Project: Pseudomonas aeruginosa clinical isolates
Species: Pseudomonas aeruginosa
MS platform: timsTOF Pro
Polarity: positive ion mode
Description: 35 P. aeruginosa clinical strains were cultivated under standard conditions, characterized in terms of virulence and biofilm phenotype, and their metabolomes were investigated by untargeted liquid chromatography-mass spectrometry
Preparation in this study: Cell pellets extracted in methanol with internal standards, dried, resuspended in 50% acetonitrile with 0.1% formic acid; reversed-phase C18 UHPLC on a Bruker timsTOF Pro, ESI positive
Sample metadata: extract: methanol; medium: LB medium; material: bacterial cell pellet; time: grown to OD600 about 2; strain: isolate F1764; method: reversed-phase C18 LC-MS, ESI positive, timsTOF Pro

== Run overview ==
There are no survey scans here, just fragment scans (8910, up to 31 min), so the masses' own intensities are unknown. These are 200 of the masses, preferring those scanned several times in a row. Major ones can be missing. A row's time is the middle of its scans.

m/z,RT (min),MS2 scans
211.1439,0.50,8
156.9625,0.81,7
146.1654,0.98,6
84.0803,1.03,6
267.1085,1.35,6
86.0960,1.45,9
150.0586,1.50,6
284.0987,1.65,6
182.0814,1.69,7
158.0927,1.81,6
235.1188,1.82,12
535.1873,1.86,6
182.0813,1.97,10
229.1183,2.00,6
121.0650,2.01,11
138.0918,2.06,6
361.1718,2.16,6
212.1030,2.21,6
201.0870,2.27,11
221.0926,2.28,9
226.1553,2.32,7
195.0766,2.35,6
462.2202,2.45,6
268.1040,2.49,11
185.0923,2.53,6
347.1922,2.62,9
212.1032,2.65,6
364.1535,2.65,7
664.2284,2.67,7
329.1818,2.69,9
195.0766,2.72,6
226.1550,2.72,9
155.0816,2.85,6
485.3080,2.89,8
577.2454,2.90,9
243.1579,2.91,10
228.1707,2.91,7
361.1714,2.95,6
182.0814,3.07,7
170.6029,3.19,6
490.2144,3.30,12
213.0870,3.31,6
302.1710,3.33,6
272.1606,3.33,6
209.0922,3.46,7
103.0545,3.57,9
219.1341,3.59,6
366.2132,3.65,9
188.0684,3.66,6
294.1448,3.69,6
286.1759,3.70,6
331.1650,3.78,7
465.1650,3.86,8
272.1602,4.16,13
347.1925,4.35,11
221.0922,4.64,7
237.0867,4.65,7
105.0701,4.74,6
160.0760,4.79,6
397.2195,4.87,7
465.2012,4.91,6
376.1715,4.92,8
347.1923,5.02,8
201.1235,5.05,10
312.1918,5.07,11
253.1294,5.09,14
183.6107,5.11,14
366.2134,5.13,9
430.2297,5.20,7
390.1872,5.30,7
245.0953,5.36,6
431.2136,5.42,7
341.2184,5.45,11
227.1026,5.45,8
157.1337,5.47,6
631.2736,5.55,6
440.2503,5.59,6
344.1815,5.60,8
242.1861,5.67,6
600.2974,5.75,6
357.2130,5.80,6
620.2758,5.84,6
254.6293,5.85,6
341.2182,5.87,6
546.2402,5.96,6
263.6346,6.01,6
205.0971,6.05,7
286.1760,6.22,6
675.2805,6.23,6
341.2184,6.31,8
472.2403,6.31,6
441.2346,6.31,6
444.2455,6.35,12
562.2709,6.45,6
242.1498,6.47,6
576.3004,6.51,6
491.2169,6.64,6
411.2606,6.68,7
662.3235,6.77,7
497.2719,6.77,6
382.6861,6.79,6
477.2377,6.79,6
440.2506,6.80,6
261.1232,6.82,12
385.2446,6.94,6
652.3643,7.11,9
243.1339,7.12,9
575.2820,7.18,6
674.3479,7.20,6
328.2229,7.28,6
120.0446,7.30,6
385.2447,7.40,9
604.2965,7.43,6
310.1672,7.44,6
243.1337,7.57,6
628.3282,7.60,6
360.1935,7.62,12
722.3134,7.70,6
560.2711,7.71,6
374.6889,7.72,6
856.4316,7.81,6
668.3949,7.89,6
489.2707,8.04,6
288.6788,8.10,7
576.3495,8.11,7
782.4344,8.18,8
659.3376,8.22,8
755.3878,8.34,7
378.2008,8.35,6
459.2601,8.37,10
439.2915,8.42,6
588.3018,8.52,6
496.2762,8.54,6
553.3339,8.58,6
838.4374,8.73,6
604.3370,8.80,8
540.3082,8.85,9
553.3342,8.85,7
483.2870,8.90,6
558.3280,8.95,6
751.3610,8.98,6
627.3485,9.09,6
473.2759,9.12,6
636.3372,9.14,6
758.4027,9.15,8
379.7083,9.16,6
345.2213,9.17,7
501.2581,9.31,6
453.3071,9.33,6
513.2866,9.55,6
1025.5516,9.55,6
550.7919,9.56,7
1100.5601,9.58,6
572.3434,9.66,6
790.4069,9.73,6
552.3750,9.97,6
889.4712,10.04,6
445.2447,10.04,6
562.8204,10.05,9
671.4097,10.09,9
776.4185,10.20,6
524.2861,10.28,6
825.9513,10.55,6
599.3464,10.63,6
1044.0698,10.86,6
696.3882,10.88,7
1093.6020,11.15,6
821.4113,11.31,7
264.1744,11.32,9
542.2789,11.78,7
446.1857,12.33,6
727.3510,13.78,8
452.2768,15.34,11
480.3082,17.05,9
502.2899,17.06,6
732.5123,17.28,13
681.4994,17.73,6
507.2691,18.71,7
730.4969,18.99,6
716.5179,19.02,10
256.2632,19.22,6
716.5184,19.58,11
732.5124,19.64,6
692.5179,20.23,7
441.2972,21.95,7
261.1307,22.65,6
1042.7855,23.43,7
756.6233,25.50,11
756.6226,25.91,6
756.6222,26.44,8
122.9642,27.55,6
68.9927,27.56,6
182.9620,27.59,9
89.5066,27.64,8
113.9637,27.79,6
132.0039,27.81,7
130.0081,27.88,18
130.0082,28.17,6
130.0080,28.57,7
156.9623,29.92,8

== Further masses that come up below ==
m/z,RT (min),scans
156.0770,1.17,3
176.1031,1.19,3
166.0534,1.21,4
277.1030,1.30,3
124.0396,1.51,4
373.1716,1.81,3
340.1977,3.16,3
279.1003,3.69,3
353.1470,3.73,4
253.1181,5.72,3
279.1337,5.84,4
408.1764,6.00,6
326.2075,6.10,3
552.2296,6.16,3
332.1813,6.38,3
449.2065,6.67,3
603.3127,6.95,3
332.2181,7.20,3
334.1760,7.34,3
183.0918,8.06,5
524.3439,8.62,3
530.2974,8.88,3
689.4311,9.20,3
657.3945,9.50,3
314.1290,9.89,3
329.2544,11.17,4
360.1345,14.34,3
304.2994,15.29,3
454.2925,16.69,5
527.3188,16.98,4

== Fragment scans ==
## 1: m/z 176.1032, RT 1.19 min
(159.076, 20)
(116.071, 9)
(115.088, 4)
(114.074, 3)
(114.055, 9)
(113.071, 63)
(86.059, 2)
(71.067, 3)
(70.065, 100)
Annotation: Neutral formula C6H13N3O3 ([M+H]+); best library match Citrulline, SMILES NC(=O)NCCCC(N)C(=O)O. Class: Organic acids and derivatives > Carboxylic acids and derivatives.
Peak assignments:
70.065 C4H8N+
86.059 C4H8NO+
113.071 C5H9N2O+
114.055 C5H8NO2+
115.088 C5H11N2O+
116.071 C5H10NO2+ (piece *CCCC(N)C(=O)O)
159.076 C6H11N2O3+

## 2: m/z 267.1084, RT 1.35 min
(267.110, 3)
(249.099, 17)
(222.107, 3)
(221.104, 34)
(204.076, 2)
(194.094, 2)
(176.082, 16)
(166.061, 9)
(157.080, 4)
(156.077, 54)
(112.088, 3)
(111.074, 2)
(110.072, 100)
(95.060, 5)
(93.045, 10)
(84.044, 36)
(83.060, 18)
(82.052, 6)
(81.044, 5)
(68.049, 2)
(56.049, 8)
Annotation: Tentatively O=C1CCC(C(=O)NC(Cc2cnc[nH]2)C(=O)O)N1 or a related isomer (C11H14N4O4, [M+H]+). Confidence 0.62. Likely class: Carboxylic acids and derivatives.
Peak assignments:
56.049 C3H6N+
81.044 C4H5N2+
83.060 C4H7N2+
84.044 C4H6NO+
93.045 C5H5N2+
95.060 C5H7N2+
110.072 C5H8N3+
156.077 C6H10N3O2+
166.061 C7H8N3O2+
176.082 C9H10N3O+
221.104 C10H13N4O2+
249.099 C11H13N4O3+
267.110 precursor

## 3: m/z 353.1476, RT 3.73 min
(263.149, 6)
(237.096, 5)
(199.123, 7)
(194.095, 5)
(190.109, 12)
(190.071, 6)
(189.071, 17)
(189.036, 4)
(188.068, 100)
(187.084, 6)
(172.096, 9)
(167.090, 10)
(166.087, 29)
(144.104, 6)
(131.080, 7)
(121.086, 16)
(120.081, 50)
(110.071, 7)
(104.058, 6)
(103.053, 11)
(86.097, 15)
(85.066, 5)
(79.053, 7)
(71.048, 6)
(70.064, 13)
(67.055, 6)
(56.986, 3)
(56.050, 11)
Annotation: Likely Phenylalanine, NC(Cc1ccccc1)C(=O)O (C9H11NO2, [2M+Na]+). Confidence 0.89. Likely class: Carboxylic acids and derivatives. This ion alone may not settle the call.
Peak assignments:
56.050 C3H6N+
67.055 C5H7+
70.064 C4H8N+
85.066 C5H9O+
86.097 C5H12N+
103.053 C8H7+
120.081 C8H10N+ phenylalanine immonium
166.087 C9H12NO2+
187.084 C9H12N2NaO+
188.068 C9H11NNaO2+
190.109 C11H14N2O+•
194.095 C12H13NNa+
199.123 C13H15N2+

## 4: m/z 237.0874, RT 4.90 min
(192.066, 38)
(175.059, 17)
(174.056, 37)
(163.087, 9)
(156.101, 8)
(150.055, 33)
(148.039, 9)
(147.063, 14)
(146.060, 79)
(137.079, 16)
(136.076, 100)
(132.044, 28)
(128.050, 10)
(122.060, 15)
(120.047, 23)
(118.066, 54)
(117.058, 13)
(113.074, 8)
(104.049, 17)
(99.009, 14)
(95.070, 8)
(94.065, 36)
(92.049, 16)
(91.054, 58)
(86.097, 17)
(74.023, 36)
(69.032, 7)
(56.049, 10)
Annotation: Level 3: C11H12N2O4 | [M+H]+ | Formylkynurenine or isomer | NC(CC(=O)c1ccccc1NC=O)C(=O)O.
Peak assignments:
74.023 C2H4NO2+
91.054 C7H7+
94.065 C6H8N+
104.049 C7H6N+
118.066 C8H8N+
122.060 C7H8NO+
132.044 C8H6NO+
136.076 C8H10NO+
146.060 C9H8NO+
148.039 C8H6NO2+
150.055 C8H8NO2+
163.087 C9H11N2O+
174.056 C10H8NO2+
192.066 C10H10NO3+

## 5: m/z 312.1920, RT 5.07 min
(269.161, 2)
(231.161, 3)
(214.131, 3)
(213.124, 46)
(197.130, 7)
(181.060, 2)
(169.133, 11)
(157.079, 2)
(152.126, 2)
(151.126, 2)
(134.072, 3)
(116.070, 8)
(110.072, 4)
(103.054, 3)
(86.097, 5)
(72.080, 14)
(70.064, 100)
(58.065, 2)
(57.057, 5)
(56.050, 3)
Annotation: C15H25N3O4, [M+H]+: Val-pro-pro or an isomer (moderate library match). CC(C)C(N)C(=O)N1CCCC1C(=O)N1CCCC1C(=O)O. (Organic Polymers > Polypeptides).
Peak assignments:
70.064 C4H8N+
72.080 C4H10N+
169.133 C9H17N2O+
197.130 C10H17N2O2+
213.124 C10H17N2O3+

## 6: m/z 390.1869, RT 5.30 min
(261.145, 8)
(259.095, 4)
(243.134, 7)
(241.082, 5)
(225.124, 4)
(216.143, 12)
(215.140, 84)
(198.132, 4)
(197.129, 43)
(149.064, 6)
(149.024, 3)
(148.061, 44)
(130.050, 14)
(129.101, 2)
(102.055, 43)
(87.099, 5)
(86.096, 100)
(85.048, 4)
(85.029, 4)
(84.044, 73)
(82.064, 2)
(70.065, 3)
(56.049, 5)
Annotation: Tentatively Glu-Leu-Glu, CC(C)CC(NC(=O)C(N)CCC(=O)O)C(=O)NC(CCC(=O)O)C(=O)O or a related isomer (C16H27N3O8, [M+H]+). Confidence 0.63. Likely class: Polypeptides.
Peak assignments:
56.049 C3H6N+
84.044 C4H6NO+
85.029 C4H5O2+
86.096 C5H12N+
102.055 C4H8NO2+
130.050 C5H8NO3+
148.061 C5H10NO4+
197.129 C10H17N2O2+
215.140 C10H19N2O3+
225.124 C11H17N2O3+
241.082 C10H13N2O5+
243.134 C11H19N2O4+
261.145 C11H21N2O5+

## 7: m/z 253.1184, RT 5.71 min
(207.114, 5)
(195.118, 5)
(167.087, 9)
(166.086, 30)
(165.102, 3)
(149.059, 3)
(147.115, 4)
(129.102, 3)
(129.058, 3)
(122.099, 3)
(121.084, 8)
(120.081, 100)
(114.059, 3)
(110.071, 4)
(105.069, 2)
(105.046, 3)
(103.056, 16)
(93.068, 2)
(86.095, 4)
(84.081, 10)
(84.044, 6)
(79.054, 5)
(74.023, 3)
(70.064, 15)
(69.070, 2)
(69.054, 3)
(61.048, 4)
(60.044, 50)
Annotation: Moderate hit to Ser-phe, NC(CO)C(=O)NC(Cc1ccccc1)C(=O)O; C12H16N2O4 as [M+H]+. The formula is firmer than the structure.
Peak assignments:
60.044 C2H6NO+
69.070 C5H9+
70.064 C4H8N+
84.044 C4H6NO+
84.081 C5H10N+
105.069 C8H9+
120.081 C8H10N+
129.102 C6H13N2O+
149.059 C9H9O2+
166.086 C9H12NO2+
207.114 C11H15N2O2+

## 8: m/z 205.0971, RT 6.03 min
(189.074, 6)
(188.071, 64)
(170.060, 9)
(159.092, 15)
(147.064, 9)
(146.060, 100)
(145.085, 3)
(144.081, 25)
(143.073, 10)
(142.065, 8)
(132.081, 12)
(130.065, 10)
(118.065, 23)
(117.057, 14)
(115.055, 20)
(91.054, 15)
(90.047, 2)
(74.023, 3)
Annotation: [M+H]+, C11H12N2O2, NC(Cc1c[nH]c2ccccc12)C(=O)O, Tryptophan [level 2].
Peak assignments:
91.054 C7H7+
115.055 C9H7+
117.057 C8H7N+•
118.065 C8H8N+ (piece *c1c[nH]c2ccccc12)
130.065 C9H8N+ indolylmethyl (quinolinium)
132.081 C9H10N+ (piece *Cc1c[nH]c2ccccc12)
142.065 C10H8N+
144.081 C10H10N+
146.060 C9H8NO+
159.092 C10H11N2+ tryptophan immonium
170.060 C11H8NO+
188.071 C11H10NO2+

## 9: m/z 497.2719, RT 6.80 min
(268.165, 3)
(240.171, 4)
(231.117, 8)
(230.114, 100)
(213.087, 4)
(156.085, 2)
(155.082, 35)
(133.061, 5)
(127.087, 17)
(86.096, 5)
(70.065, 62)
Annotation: Tentatively CCC(C)C(NC(=O)C1CCCN1C(=O)CN)C(=O)N1CCCC1C(=O)NC(CC(N)=O)C(=O)O or a related isomer (C22H36N6O7, [M+H]+). Confidence 0.52. Likely class: Polypeptides.
Peak assignments:
70.065 C4H8N+
86.096 C5H12N+
127.087 C6H11N2O+
133.061 C4H9N2O3+
155.082 C7H11N2O2+
230.114 C9H16N3O4+
Structure candidates for C22H36N6O7 [M+H]+, most likely first:
CCC(C)C(NC(=O)C1CCCN1C(=O)CN)C(=O)N1CCCC1C(=O)NC(CC(N)=O)C(=O)O (0.20)
CC(C)CC(NC(=O)C1CCCN1C(=O)CN)C(=O)N1CCCC1C(=O)NC(CC(N)=O)C(=O)O (in silico) (0.06)
other (0.74)

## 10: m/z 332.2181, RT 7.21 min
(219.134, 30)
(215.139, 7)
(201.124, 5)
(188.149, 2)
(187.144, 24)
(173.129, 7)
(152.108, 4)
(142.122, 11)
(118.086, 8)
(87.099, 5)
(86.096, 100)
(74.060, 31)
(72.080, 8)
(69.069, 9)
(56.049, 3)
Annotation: Tentatively Ile-Thr-Val, CCC(C)C(N)C(=O)NC(C(=O)NC(C(=O)O)C(C)C)C(C)O or a related isomer (C15H29N3O5, [M+H]+). Confidence 0.52. Likely class: Polypeptides.
Peak assignments:
69.069 C5H9+
72.080 C4H10N+
74.060 C3H8NO+
86.096 C5H12N+
118.086 C5H12NO2+
142.122 C8H16NO+
173.129 C8H17N2O2+
187.144 C9H19N2O2+
201.124 C9H17N2O3+
215.139 C10H19N2O3+
219.134 C9H19N2O4+
Structure candidates for C15H29N3O5 [M+H]+, most likely first:
Ile-Thr-Val, CCC(C)C(N)C(=O)NC(C(=O)NC(C(=O)O)C(C)C)C(C)O (0.41)
Leu-Thr-Val, CC(C)CC(N)C(=O)NC(C(=O)NC(C(=O)O)C(C)C)C(C)O (0.07)
other (0.52)

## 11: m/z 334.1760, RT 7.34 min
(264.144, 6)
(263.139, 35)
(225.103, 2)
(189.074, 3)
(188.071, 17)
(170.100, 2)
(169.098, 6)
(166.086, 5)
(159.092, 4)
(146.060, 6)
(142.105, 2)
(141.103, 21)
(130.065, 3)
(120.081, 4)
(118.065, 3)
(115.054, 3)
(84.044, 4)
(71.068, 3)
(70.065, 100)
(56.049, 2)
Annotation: Likely Ala-Pro-Phe, CC(N)C(=O)N1CCCC1C(=O)NC(Cc1ccccc1)C(=O)O or a close isomer (C17H23N3O4, [M+H]+). Confidence 0.74.
Peak assignments:
70.065 C4H8N+
84.044 C4H6NO+
141.103 C7H13N2O+
146.060 C9H8NO+
159.092 C10H11N2+
166.086 C9H12NO2+
169.098 C8H13N2O2+
188.071 C11H10NO2+
263.139 C14H19N2O3+

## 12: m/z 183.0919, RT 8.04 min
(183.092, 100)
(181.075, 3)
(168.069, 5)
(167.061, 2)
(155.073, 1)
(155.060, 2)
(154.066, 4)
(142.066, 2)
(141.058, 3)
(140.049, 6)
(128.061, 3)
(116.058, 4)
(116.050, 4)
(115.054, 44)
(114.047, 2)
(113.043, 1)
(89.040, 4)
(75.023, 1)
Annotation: C12H10N2, seen as [M+H]+. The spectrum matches Harman, c1cnc(C)c2[nH]c3ccccc3c12 (MSI level 2).
Peak assignments:
115.054 C9H7+
140.049 C10H6N+
142.066 C10H8N+
155.060 C10H7N2+
167.061 C11H7N2+
168.069 C11H8N2+•
183.092 precursor

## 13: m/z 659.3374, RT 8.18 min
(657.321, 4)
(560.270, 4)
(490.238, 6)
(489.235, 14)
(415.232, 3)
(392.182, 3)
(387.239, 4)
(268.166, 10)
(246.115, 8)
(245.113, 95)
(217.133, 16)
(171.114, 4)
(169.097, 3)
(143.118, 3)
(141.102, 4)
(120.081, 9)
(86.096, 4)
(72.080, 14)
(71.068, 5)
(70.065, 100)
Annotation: Likely CC(NC(=O)C(N)C(C)C)C(=O)N1CCCC1C(=O)NC(Cc1ccccc1)C(=O)N1CCCC1C(=O)NC(CCC(=O)O)C(=O)O or a close isomer (C32H46N6O9, [M+H]+). Confidence 0.73. Likely class: Carboxylic acids and derivatives.
Peak assignments:
70.065 C4H8N+
72.080 C4H10N+
120.081 C8H10N+
141.102 C7H13N2O+
217.133 C13H17N2O+
245.113 C10H17N2O5+
268.166 C13H22N3O3+
489.235 C24H33N4O7+

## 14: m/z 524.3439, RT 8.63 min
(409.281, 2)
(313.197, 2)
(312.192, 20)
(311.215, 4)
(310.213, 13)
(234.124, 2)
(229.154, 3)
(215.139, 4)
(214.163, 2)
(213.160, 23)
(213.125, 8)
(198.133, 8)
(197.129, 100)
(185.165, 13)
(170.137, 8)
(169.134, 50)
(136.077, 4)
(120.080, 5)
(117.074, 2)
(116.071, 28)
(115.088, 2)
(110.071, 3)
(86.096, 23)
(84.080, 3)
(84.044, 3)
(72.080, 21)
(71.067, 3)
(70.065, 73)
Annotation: Tentatively CC(C)CC(NC(=O)C(N)C(C)C)C(=O)N1CCCC1C(=O)NC(C(=O)N1CCCC1C(=O)O)C(C)C or a related isomer (C26H45N5O6, [M+H]+). Confidence 0.60. Likely class: Polypeptides.
Peak assignments:
70.065 C4H8N+
72.080 C4H10N+
86.096 C5H12N+
116.071 C5H10NO2+
120.080 C8H10N+
169.134 C9H17N2O+
185.165 C10H21N2O+
197.129 C10H17N2O2+
213.125 C10H17N2O3+
213.160 C11H21N2O2+
215.139 C10H19N2O3+
310.213 C16H28N3O3+
312.192 C15H26N3O4+

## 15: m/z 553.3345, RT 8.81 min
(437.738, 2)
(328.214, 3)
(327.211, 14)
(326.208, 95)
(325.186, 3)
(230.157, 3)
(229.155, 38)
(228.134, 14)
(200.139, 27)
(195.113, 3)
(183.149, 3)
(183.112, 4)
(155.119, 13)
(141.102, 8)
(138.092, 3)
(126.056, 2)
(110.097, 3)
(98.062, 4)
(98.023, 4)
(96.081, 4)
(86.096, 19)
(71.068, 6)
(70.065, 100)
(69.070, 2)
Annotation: Tentatively CCC(C)C(NC(=O)C(N)CC(N)=O)C(=O)N1CCCC1C(=O)N1CCCC1C(=O)NC(CC(C)C)C(=O)O or a related isomer (C26H44N6O7, [M+H]+). Confidence 0.53. Likely class: Polypeptides.
Peak assignments:
70.065 C4H8N+
86.096 C5H12N+
141.102 C7H13N2O+
155.119 C8H15N2O+
200.139 C9H18N3O2+
228.134 C10H18N3O3+
229.155 C11H21N2O3+
326.208 C16H28N3O4+

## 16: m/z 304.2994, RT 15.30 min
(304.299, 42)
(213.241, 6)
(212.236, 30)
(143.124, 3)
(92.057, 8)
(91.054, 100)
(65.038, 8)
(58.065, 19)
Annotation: Benzododecinium, CCCCCCCCCCCC[N+](C)(C)Cc1ccccc1 or a close isomer (C21H38N, [M]+). Confidence 0.95.
Peak assignments:
58.065 C3H8N+
65.038 C5H5+
91.054 C7H7+
212.236 C14H30N+
304.299 precursor

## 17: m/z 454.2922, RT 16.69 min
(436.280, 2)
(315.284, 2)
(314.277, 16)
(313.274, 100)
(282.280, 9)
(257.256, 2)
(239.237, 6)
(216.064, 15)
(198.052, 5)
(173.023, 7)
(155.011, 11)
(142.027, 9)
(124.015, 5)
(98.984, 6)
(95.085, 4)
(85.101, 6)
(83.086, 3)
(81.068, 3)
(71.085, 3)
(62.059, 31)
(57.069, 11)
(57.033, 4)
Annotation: LPE 16:0, C21H44NO7P, [M+H]+; lysophosphatidylethanolamine by its class-specific fragments.
Peak assignments:
57.069 C4H9+
62.059 C2H8NO+
85.101 C6H13+
98.984 H4O4P+
124.015 C2H7NO3P+
142.027 C2H9NO4P+
155.011 C3H8O5P+
198.052 C5H13NO5P+
216.064 C5H15NO6P+
239.237 C16H31O+
282.280 C18H36NO+
313.274 C19H37O3+

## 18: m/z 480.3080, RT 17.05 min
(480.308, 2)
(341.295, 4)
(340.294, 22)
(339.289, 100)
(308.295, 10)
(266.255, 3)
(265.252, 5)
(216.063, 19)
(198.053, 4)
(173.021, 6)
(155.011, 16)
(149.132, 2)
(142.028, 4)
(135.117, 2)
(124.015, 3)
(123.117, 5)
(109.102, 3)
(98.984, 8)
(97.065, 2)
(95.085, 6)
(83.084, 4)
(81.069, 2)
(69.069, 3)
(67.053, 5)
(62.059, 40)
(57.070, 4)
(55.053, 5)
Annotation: [M+H]+ of LPE 18:1, C23H46NO7P (rule-based lipid annotation).
Peak assignments:
57.070 C4H9+
62.059 C2H8NO+
95.085 C7H11+
98.984 H4O4P+
123.117 C9H15+
155.011 C3H8O5P+
173.021 C3H10O6P+
216.063 C5H15NO6P+
265.252 C18H33O+
308.295 C20H38NO+
339.289 C21H39O3+
480.308 precursor

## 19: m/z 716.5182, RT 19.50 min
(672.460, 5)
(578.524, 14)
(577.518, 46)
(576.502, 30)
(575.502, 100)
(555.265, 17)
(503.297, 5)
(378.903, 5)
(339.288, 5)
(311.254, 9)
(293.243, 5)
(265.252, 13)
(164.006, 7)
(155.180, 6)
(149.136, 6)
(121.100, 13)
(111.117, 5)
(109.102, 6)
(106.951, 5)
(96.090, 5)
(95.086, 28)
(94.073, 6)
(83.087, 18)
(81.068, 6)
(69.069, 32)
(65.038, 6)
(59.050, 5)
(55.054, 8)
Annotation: Lipid: PE 34:2 (C39H74NO8P, [M+H]+).
Peak assignments:
55.054 C4H7+
59.050 C3H7O+
65.038 C5H5+
95.086 C7H11+
111.117 C8H15+
121.100 C9H13+
155.180 C11H23+
265.252 C18H33O+
339.288 C21H39O3+
575.502 C37H67O4+
576.502 C36H66NO4+
577.518 C37H69O4+
672.460 C36H67NO8P+

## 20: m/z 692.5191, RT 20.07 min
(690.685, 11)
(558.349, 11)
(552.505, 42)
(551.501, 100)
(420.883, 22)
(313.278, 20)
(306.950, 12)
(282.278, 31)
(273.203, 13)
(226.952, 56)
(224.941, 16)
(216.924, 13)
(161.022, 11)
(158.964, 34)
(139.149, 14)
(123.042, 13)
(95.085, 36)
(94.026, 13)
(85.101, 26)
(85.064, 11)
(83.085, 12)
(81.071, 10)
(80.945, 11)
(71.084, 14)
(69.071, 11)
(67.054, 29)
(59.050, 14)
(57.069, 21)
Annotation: Fragments are those of a phosphatidylethanolamine. Mass fits PE 32:0, C37H74NO8P, as [M+H]+.
Peak assignments:
57.069 C4H9+
59.050 C3H7O+
67.054 C5H7+
81.071 C6H9+
83.085 C6H11+
85.101 C6H13+
95.085 C7H11+
161.022 C2H10O6P+
313.278 C22H35N+•
551.501 C35H67O4+

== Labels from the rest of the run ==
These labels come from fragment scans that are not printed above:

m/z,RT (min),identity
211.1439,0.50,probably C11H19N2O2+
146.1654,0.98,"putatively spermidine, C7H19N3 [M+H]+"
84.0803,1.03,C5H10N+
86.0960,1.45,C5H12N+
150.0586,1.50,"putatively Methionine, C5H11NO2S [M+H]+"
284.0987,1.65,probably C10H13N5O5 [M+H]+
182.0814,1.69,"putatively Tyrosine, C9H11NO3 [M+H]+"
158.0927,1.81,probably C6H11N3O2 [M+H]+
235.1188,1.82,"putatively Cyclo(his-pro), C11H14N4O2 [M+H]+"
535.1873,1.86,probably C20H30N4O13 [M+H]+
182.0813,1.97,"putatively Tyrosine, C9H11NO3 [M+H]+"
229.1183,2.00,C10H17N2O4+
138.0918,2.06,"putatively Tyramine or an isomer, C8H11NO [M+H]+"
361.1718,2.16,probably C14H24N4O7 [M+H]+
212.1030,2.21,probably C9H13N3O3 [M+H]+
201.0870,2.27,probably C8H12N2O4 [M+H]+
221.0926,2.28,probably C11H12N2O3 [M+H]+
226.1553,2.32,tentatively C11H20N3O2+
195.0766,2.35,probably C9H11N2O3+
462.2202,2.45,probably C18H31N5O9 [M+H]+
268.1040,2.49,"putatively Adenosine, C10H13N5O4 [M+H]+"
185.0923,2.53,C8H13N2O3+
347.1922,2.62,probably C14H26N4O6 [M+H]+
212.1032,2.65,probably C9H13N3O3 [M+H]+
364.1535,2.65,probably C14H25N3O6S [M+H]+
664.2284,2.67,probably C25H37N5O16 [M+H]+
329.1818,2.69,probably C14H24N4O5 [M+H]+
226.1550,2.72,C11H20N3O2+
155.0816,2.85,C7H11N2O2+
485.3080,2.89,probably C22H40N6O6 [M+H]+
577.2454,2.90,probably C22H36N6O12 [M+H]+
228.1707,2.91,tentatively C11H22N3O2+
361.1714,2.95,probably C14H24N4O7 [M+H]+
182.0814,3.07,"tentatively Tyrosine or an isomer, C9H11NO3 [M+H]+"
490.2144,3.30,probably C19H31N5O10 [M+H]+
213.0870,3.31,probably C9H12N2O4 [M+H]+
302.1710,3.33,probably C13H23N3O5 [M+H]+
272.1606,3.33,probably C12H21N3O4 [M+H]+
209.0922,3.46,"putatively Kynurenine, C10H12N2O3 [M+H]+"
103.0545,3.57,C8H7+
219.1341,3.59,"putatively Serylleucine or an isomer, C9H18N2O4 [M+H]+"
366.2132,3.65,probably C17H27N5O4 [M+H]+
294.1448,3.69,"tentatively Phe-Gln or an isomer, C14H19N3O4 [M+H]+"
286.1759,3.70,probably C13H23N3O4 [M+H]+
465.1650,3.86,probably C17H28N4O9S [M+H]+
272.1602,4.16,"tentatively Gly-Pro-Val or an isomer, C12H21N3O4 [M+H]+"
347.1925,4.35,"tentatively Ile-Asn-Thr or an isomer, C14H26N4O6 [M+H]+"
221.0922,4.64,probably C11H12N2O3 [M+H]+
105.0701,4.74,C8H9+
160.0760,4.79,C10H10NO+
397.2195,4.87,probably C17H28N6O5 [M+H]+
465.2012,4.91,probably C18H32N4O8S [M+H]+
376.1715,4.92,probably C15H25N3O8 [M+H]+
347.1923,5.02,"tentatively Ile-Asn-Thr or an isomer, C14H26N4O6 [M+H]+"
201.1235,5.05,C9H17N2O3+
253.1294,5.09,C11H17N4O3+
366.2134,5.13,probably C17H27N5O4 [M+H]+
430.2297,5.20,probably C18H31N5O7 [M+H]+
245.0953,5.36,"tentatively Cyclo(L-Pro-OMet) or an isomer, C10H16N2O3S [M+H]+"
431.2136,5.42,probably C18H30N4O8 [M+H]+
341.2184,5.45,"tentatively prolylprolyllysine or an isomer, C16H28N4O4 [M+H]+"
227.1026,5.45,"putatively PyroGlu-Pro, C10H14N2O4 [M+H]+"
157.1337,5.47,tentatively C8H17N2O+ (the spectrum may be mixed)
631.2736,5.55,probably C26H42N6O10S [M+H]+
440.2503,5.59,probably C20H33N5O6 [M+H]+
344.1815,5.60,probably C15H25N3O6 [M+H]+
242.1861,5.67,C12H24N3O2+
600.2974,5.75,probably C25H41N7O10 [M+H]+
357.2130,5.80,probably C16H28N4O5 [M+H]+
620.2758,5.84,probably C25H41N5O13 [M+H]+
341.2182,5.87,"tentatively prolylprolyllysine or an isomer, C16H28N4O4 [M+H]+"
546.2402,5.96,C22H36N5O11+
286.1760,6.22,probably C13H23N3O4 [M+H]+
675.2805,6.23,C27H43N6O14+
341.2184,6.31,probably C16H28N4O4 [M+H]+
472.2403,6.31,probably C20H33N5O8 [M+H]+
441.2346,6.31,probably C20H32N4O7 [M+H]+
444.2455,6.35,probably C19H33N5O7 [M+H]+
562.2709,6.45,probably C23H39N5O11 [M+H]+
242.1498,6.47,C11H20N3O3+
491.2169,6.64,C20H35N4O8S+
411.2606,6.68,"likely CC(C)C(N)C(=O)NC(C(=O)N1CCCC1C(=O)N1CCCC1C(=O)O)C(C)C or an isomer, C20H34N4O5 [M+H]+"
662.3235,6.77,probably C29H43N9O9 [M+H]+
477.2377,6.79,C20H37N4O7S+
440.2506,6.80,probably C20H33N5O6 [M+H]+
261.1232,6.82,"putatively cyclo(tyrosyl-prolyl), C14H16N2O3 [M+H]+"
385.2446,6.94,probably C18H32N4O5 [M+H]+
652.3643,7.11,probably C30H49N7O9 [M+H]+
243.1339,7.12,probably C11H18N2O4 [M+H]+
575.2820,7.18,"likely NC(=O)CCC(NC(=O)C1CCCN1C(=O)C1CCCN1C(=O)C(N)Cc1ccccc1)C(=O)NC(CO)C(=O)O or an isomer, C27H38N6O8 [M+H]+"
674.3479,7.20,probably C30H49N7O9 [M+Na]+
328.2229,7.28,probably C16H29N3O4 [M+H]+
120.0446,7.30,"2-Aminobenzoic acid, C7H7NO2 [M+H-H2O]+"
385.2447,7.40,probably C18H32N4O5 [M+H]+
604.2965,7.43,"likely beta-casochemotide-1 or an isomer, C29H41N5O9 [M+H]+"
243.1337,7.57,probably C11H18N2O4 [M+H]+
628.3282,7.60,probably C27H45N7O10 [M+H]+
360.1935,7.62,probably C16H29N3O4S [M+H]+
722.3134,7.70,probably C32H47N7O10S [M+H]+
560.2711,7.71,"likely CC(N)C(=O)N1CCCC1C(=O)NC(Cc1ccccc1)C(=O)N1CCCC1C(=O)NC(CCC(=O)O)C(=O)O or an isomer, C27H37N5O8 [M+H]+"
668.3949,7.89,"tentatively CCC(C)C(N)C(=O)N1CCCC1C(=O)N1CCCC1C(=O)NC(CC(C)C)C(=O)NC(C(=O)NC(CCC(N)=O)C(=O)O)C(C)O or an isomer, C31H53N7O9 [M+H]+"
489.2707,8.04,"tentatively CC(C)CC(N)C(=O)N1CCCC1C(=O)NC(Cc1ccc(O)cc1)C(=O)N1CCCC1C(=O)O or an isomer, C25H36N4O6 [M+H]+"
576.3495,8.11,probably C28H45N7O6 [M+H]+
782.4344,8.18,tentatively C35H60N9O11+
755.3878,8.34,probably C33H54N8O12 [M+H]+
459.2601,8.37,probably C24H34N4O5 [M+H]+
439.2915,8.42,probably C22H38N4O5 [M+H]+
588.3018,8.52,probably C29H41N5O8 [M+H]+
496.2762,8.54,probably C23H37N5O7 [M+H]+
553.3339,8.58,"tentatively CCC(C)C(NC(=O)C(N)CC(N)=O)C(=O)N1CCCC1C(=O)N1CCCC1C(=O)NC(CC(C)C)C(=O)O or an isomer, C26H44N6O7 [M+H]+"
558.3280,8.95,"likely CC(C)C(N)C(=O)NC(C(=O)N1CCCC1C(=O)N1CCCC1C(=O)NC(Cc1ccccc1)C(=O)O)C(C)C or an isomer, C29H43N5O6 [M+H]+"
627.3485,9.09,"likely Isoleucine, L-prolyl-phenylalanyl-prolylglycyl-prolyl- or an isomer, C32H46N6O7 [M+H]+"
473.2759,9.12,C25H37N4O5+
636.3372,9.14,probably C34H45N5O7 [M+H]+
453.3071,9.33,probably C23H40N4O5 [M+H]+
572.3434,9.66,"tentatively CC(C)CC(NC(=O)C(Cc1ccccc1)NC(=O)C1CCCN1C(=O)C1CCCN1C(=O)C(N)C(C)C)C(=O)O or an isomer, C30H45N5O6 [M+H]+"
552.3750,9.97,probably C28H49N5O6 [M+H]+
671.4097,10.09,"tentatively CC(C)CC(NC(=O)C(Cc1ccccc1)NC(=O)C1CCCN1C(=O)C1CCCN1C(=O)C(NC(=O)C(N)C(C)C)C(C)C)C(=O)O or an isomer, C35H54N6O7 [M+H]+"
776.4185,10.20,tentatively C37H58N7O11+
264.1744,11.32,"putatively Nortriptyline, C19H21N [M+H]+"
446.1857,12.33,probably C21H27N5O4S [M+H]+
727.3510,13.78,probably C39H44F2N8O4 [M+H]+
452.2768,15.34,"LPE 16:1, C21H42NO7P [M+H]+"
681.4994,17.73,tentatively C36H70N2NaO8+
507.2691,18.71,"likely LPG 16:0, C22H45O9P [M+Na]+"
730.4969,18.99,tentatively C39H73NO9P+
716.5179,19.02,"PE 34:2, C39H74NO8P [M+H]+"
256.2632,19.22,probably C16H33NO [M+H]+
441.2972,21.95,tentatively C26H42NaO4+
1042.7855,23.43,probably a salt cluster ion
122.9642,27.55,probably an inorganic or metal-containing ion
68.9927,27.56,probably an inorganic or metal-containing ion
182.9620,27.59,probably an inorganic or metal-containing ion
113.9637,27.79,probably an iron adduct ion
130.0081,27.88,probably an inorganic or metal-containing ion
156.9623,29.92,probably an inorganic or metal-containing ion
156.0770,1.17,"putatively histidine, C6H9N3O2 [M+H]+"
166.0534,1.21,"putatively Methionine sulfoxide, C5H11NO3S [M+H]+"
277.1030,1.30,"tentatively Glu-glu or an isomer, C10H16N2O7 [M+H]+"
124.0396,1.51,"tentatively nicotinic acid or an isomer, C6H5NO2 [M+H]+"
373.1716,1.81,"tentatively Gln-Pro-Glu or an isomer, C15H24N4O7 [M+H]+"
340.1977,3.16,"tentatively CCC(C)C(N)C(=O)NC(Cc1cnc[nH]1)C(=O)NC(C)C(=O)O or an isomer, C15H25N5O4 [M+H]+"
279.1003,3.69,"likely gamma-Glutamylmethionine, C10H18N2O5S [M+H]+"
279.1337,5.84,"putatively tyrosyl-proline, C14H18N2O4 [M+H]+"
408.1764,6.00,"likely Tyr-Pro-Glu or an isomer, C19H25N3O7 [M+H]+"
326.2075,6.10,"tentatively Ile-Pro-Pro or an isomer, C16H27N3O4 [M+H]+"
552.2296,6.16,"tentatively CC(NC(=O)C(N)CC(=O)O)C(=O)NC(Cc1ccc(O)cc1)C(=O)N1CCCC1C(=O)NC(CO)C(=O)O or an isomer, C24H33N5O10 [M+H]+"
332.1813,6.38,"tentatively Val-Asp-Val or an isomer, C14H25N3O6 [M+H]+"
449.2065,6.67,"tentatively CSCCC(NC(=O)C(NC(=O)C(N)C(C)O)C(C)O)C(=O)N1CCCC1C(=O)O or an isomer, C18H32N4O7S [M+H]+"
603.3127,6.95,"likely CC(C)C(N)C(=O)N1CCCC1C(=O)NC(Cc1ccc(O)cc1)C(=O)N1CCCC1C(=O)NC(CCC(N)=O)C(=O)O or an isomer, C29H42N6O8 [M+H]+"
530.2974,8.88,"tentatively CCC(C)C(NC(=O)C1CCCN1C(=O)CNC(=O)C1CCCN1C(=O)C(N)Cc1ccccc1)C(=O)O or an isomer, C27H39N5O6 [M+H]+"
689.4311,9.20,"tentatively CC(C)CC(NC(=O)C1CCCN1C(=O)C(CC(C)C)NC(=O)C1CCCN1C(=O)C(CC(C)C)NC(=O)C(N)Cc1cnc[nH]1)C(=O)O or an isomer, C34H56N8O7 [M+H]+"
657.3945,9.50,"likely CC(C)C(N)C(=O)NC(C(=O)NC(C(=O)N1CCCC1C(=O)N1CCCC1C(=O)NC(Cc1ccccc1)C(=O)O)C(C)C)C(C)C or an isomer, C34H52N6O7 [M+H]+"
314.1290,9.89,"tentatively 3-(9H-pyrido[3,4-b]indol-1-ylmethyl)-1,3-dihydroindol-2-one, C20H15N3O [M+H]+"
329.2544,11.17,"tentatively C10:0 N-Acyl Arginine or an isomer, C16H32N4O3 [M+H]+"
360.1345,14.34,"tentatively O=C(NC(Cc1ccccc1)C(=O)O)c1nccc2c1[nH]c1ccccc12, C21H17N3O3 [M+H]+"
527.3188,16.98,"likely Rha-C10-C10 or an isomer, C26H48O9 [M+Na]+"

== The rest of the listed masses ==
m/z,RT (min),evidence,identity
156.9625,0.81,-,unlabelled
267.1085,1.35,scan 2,"tentatively O=C1CCC(C(=O)NC(Cc2cnc[nH]2)C(=O)O)N1 or an isomer, C11H14N4O4 [M+H]+"
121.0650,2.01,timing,probably [M+H-NH3]+ of the molecule that gives 138.0918 (putatively Tyramine or an isomer)
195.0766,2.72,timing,probably [M+H-NH3]+ of the molecule that gives 212.1032 (C9H13N3O3)
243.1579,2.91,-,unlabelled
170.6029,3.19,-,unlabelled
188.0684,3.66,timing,probably [M+Na]+ of the molecule that gives 353.1470 (likely Phenylalanine)
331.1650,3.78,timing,probably [2M+H]+ of the molecule that gives 353.1470 (likely Phenylalanine)
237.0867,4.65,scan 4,"tentatively Formylkynurenine or an isomer, C11H12N2O4 [M+H]+"
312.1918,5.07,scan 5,"tentatively Val-pro-pro or an isomer, C15H25N3O4 [M+H]+"
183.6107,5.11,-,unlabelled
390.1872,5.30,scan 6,"tentatively Glu-Leu-Glu or an isomer, C16H27N3O8 [M+H]+"
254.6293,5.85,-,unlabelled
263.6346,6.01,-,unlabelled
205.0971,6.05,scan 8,"putatively Tryptophan, C11H12N2O2 [M+H]+"
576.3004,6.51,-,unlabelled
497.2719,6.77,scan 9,"tentatively CCC(C)C(NC(=O)C1CCCN1C(=O)CN)C(=O)N1CCCC1C(=O)NC(CC(N)=O)C(=O)O or an isomer, C22H36N6O7 [M+H]+"
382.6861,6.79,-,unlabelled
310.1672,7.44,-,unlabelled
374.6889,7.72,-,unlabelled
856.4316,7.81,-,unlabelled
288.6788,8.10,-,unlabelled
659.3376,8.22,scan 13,"likely CC(NC(=O)C(N)C(C)C)C(=O)N1CCCC1C(=O)NC(Cc1ccccc1)C(=O)N1CCCC1C(=O)NC(CCC(=O)O)C(=O)O or an isomer, C32H46N6O9 [M+H]+"
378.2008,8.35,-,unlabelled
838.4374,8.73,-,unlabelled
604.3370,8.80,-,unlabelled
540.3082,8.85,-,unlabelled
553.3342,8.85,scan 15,"tentatively CCC(C)C(NC(=O)C(N)CC(N)=O)C(=O)N1CCCC1C(=O)N1CCCC1C(=O)NC(CC(C)C)C(=O)O or an isomer, C26H44N6O7 [M+H]+"
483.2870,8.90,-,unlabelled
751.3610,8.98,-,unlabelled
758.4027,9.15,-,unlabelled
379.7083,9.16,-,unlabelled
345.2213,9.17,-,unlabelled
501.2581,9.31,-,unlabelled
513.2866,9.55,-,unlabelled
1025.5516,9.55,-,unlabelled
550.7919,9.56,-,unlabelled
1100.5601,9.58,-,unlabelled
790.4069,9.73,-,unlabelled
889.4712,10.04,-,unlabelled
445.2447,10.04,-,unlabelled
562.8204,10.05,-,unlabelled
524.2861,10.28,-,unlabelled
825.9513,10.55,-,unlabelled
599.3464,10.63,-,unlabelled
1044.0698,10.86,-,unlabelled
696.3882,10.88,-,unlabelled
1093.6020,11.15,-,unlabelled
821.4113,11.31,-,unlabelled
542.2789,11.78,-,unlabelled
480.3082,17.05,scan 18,"LPE 18:1, C23H46NO7P [M+H]+"
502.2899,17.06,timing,probably [M+Na]+ of the molecule that gives 480.3082 (LPE 18:1)
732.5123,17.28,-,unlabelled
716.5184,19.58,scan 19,"PE 34:2, C39H74NO8P [M+H]+"
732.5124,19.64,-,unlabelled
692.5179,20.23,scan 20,"PE 32:0, C37H74NO8P [M+H]+"
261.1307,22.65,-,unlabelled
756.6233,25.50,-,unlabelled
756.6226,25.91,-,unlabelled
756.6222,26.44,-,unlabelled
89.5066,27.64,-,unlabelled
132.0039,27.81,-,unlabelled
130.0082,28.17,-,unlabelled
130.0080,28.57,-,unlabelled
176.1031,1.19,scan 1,"putatively Citrulline, C6H13N3O3 [M+H]+"
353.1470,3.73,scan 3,"likely Phenylalanine, C9H11NO2 [2M+Na]+"
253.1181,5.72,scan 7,"tentatively Ser-phe or an isomer, C12H16N2O4 [M+H]+"
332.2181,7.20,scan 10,"tentatively Ile-Thr-Val or an isomer, C15H29N3O5 [M+H]+"
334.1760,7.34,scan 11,"likely Ala-Pro-Phe or an isomer, C17H23N3O4 [M+H]+"
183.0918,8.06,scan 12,"putatively Harman, C12H10N2 [M+H]+"
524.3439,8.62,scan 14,"tentatively CC(C)CC(NC(=O)C(N)C(C)C)C(=O)N1CCCC1C(=O)NC(C(=O)N1CCCC1C(=O)O)C(C)C or an isomer, C26H45N5O6 [M+H]+"
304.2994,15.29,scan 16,"Benzododecinium or an isomer, C21H38N [M]+, usually a lab contaminant"
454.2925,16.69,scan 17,"LPE 16:0, C21H44NO7P [M+H]+"

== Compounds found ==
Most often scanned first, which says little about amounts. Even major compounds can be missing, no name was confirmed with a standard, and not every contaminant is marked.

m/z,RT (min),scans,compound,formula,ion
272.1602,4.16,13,tentatively Gly-Pro-Val or an isomer,C12H21N3O4,[M+H]+
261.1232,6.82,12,putatively cyclo(tyrosyl-prolyl),C14H16N2O3,[M+H]+
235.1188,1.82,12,putatively Cyclo(his-pro),C11H14N4O2,[M+H]+
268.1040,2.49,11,putatively Adenosine,C10H13N5O4,[M+H]+
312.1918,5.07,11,tentatively Val-pro-pro or an isomer,C15H25N3O4,[M+H]+
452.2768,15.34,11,LPE 16:1,C21H42NO7P,[M+H]+
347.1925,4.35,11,tentatively Ile-Asn-Thr or an isomer,C14H26N4O6,[M+H]+
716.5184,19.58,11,PE 34:2,C39H74NO8P,[M+H]+
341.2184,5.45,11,tentatively prolylprolyllysine or an isomer,C16H28N4O4,[M+H]+
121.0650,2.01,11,putatively Tyramine or an isomer,C8H11NO,probably [M+H-NH3]+
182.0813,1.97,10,putatively Tyrosine,C9H11NO3,[M+H]+
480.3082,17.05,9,LPE 18:1,C23H46NO7P,[M+H]+
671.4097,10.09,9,tentatively CC(C)CC(NC(=O)C(Cc1ccccc1)NC(=O)C1CCCN1C(=O)C1CCCN1C(=O)C(NC(=O)C(N)C(C)C)C(C)C)C(=O)O or an isomer,C35H54N6O7,[M+H]+
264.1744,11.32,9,putatively Nortriptyline,C19H21N,[M+H]+
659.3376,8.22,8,likely CC(NC(=O)C(N)C(C)C)C(=O)N1CCCC1C(=O)NC(Cc1ccccc1)C(=O)N1CCCC1C(=O)NC(CCC(=O)O)C(=O)O or an isomer,C32H46N6O9,[M+H]+
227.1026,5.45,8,putatively PyroGlu-Pro,C10H14N2O4,[M+H]+
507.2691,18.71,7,likely LPG 16:0,C22H45O9P,[M+Na]+
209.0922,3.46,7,putatively Kynurenine,C10H12N2O3,[M+H]+
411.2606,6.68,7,likely CC(C)C(N)C(=O)NC(C(=O)N1CCCC1C(=O)N1CCCC1C(=O)O)C(C)C or an isomer,C20H34N4O5,[M+H]+
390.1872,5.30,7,tentatively Glu-Leu-Glu or an isomer,C16H27N3O8,[M+H]+
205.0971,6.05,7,putatively Tryptophan,C11H12N2O2,[M+H]+
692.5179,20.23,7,PE 32:0,C37H74NO8P,[M+H]+
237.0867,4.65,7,tentatively Formylkynurenine or an isomer,C11H12N2O4,[M+H]+
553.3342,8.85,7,tentatively CCC(C)C(NC(=O)C(N)CC(N)=O)C(=O)N1CCCC1C(=O)N1CCCC1C(=O)NC(CC(C)C)C(=O)O or an isomer,C26H44N6O7,[M+H]+
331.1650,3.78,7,likely Phenylalanine,C9H11NO2,probably [2M+H]+
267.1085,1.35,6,tentatively O=C1CCC(C(=O)NC(Cc2cnc[nH]2)C(=O)O)N1 or an isomer,C11H14N4O4,[M+H]+
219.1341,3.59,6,putatively Serylleucine or an isomer,C9H18N2O4,[M+H]+
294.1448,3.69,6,tentatively Phe-Gln or an isomer,C14H19N3O4,[M+H]+
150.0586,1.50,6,putatively Methionine,C5H11NO2S,[M+H]+
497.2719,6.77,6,tentatively CCC(C)C(NC(=O)C1CCCN1C(=O)CN)C(=O)N1CCCC1C(=O)NC(CC(N)=O)C(=O)O or an isomer,C22H36N6O7,[M+H]+
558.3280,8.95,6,likely CC(C)C(N)C(=O)NC(C(=O)N1CCCC1C(=O)N1CCCC1C(=O)NC(Cc1ccccc1)C(=O)O)C(C)C or an isomer,C29H43N5O6,[M+H]+
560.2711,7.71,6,likely CC(N)C(=O)N1CCCC1C(=O)NC(Cc1ccccc1)C(=O)N1CCCC1C(=O)NC(CCC(=O)O)C(=O)O or an isomer,C27H37N5O8,[M+H]+
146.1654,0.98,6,putatively spermidine,C7H19N3,[M+H]+
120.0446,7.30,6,2-Aminobenzoic acid,C7H7NO2,[M+H-H2O]+
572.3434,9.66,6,tentatively CC(C)CC(NC(=O)C(Cc1ccccc1)NC(=O)C1CCCN1C(=O)C1CCCN1C(=O)C(N)C(C)C)C(=O)O or an isomer,C30H45N5O6,[M+H]+
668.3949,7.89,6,tentatively CCC(C)C(N)C(=O)N1CCCC1C(=O)N1CCCC1C(=O)NC(CC(C)C)C(=O)NC(C(=O)NC(CCC(N)=O)C(=O)O)C(C)O or an isomer,C31H53N7O9,[M+H]+
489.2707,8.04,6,tentatively CC(C)CC(N)C(=O)N1CCCC1C(=O)NC(Cc1ccc(O)cc1)C(=O)N1CCCC1C(=O)O or an isomer,C25H36N4O6,[M+H]+
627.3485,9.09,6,"likely Isoleucine, L-prolyl-phenylalanyl-prolylglycyl-prolyl- or an isomer",C32H46N6O7,[M+H]+
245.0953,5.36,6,tentatively Cyclo(L-Pro-OMet) or an isomer,C10H16N2O3S,[M+H]+
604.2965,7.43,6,likely beta-casochemotide-1 or an isomer,C29H41N5O9,[M+H]+
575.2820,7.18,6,likely NC(=O)CCC(NC(=O)C1CCCN1C(=O)C1CCCN1C(=O)C(N)Cc1ccccc1)C(=O)NC(CO)C(=O)O or an isomer,C27H38N6O8,[M+H]+
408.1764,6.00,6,likely Tyr-Pro-Glu or an isomer,C19H25N3O7,[M+H]+
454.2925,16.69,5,LPE 16:0,C21H44NO7P,[M+H]+
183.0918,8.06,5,putatively Harman,C12H10N2,[M+H]+
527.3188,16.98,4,likely Rha-C10-C10 or an isomer,C26H48O9,[M+Na]+
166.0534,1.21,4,putatively Methionine sulfoxide,C5H11NO3S,[M+H]+
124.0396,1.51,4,tentatively nicotinic acid or an isomer,C6H5NO2,[M+H]+
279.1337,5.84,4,putatively tyrosyl-proline,C14H18N2O4,[M+H]+
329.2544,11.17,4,tentatively C10:0 N-Acyl Arginine or an isomer,C16H32N4O3,[M+H]+
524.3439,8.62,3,tentatively CC(C)CC(NC(=O)C(N)C(C)C)C(=O)N1CCCC1C(=O)NC(C(=O)N1CCCC1C(=O)O)C(C)C or an isomer,C26H45N5O6,[M+H]+
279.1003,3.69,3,likely gamma-Glutamylmethionine,C10H18N2O5S,[M+H]+
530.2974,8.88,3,tentatively CCC(C)C(NC(=O)C1CCCN1C(=O)CNC(=O)C1CCCN1C(=O)C(N)Cc1ccccc1)C(=O)O or an isomer,C27H39N5O6,[M+H]+
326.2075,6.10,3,tentatively Ile-Pro-Pro or an isomer,C16H27N3O4,[M+H]+
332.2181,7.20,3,tentatively Ile-Thr-Val or an isomer,C15H29N3O5,[M+H]+
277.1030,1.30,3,tentatively Glu-glu or an isomer,C10H16N2O7,[M+H]+
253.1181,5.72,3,tentatively Ser-phe or an isomer,C12H16N2O4,[M+H]+
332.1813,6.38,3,tentatively Val-Asp-Val or an isomer,C14H25N3O6,[M+H]+
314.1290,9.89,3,"tentatively 3-(9H-pyrido[3,4-b]indol-1-ylmethyl)-1,3-dihydroindol-2-one",C20H15N3O,[M+H]+
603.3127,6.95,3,likely CC(C)C(N)C(=O)N1CCCC1C(=O)NC(Cc1ccc(O)cc1)C(=O)N1CCCC1C(=O)NC(CCC(N)=O)C(=O)O or an isomer,C29H42N6O8,[M+H]+
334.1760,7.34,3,likely Ala-Pro-Phe or an isomer,C17H23N3O4,[M+H]+
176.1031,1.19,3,putatively Citrulline,C6H13N3O3,[M+H]+
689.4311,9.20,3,tentatively CC(C)CC(NC(=O)C1CCCN1C(=O)C(CC(C)C)NC(=O)C1CCCN1C(=O)C(CC(C)C)NC(=O)C(N)Cc1cnc[nH]1)C(=O)O or an isomer,C34H56N8O7,[M+H]+
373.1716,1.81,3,tentatively Gln-Pro-Glu or an isomer,C15H24N4O7,[M+H]+
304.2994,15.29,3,"Benzododecinium or an isomer, usually a lab contaminant",C21H38N,[M]+
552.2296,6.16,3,tentatively CC(NC(=O)C(N)CC(=O)O)C(=O)NC(Cc1ccc(O)cc1)C(=O)N1CCCC1C(=O)NC(CO)C(=O)O or an isomer,C24H33N5O10,[M+H]+
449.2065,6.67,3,tentatively CSCCC(NC(=O)C(NC(=O)C(N)C(C)O)C(C)O)C(=O)N1CCCC1C(=O)O or an isomer,C18H32N4O7S,[M+H]+
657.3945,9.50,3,likely CC(C)C(N)C(=O)NC(C(=O)NC(C(=O)N1CCCC1C(=O)N1CCCC1C(=O)NC(Cc1ccccc1)C(=O)O)C(C)C)C(C)C or an isomer,C34H52N6O7,[M+H]+
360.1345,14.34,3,tentatively O=C(NC(Cc1ccccc1)C(=O)O)c1nccc2c1[nH]c1ccccc12,C21H17N3O3,[M+H]+
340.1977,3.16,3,tentatively CCC(C)C(N)C(=O)NC(Cc1cnc[nH]1)C(=O)NC(C)C(=O)O or an isomer,C15H25N5O4,[M+H]+
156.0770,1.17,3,putatively histidine,C6H9N3O2,[M+H]+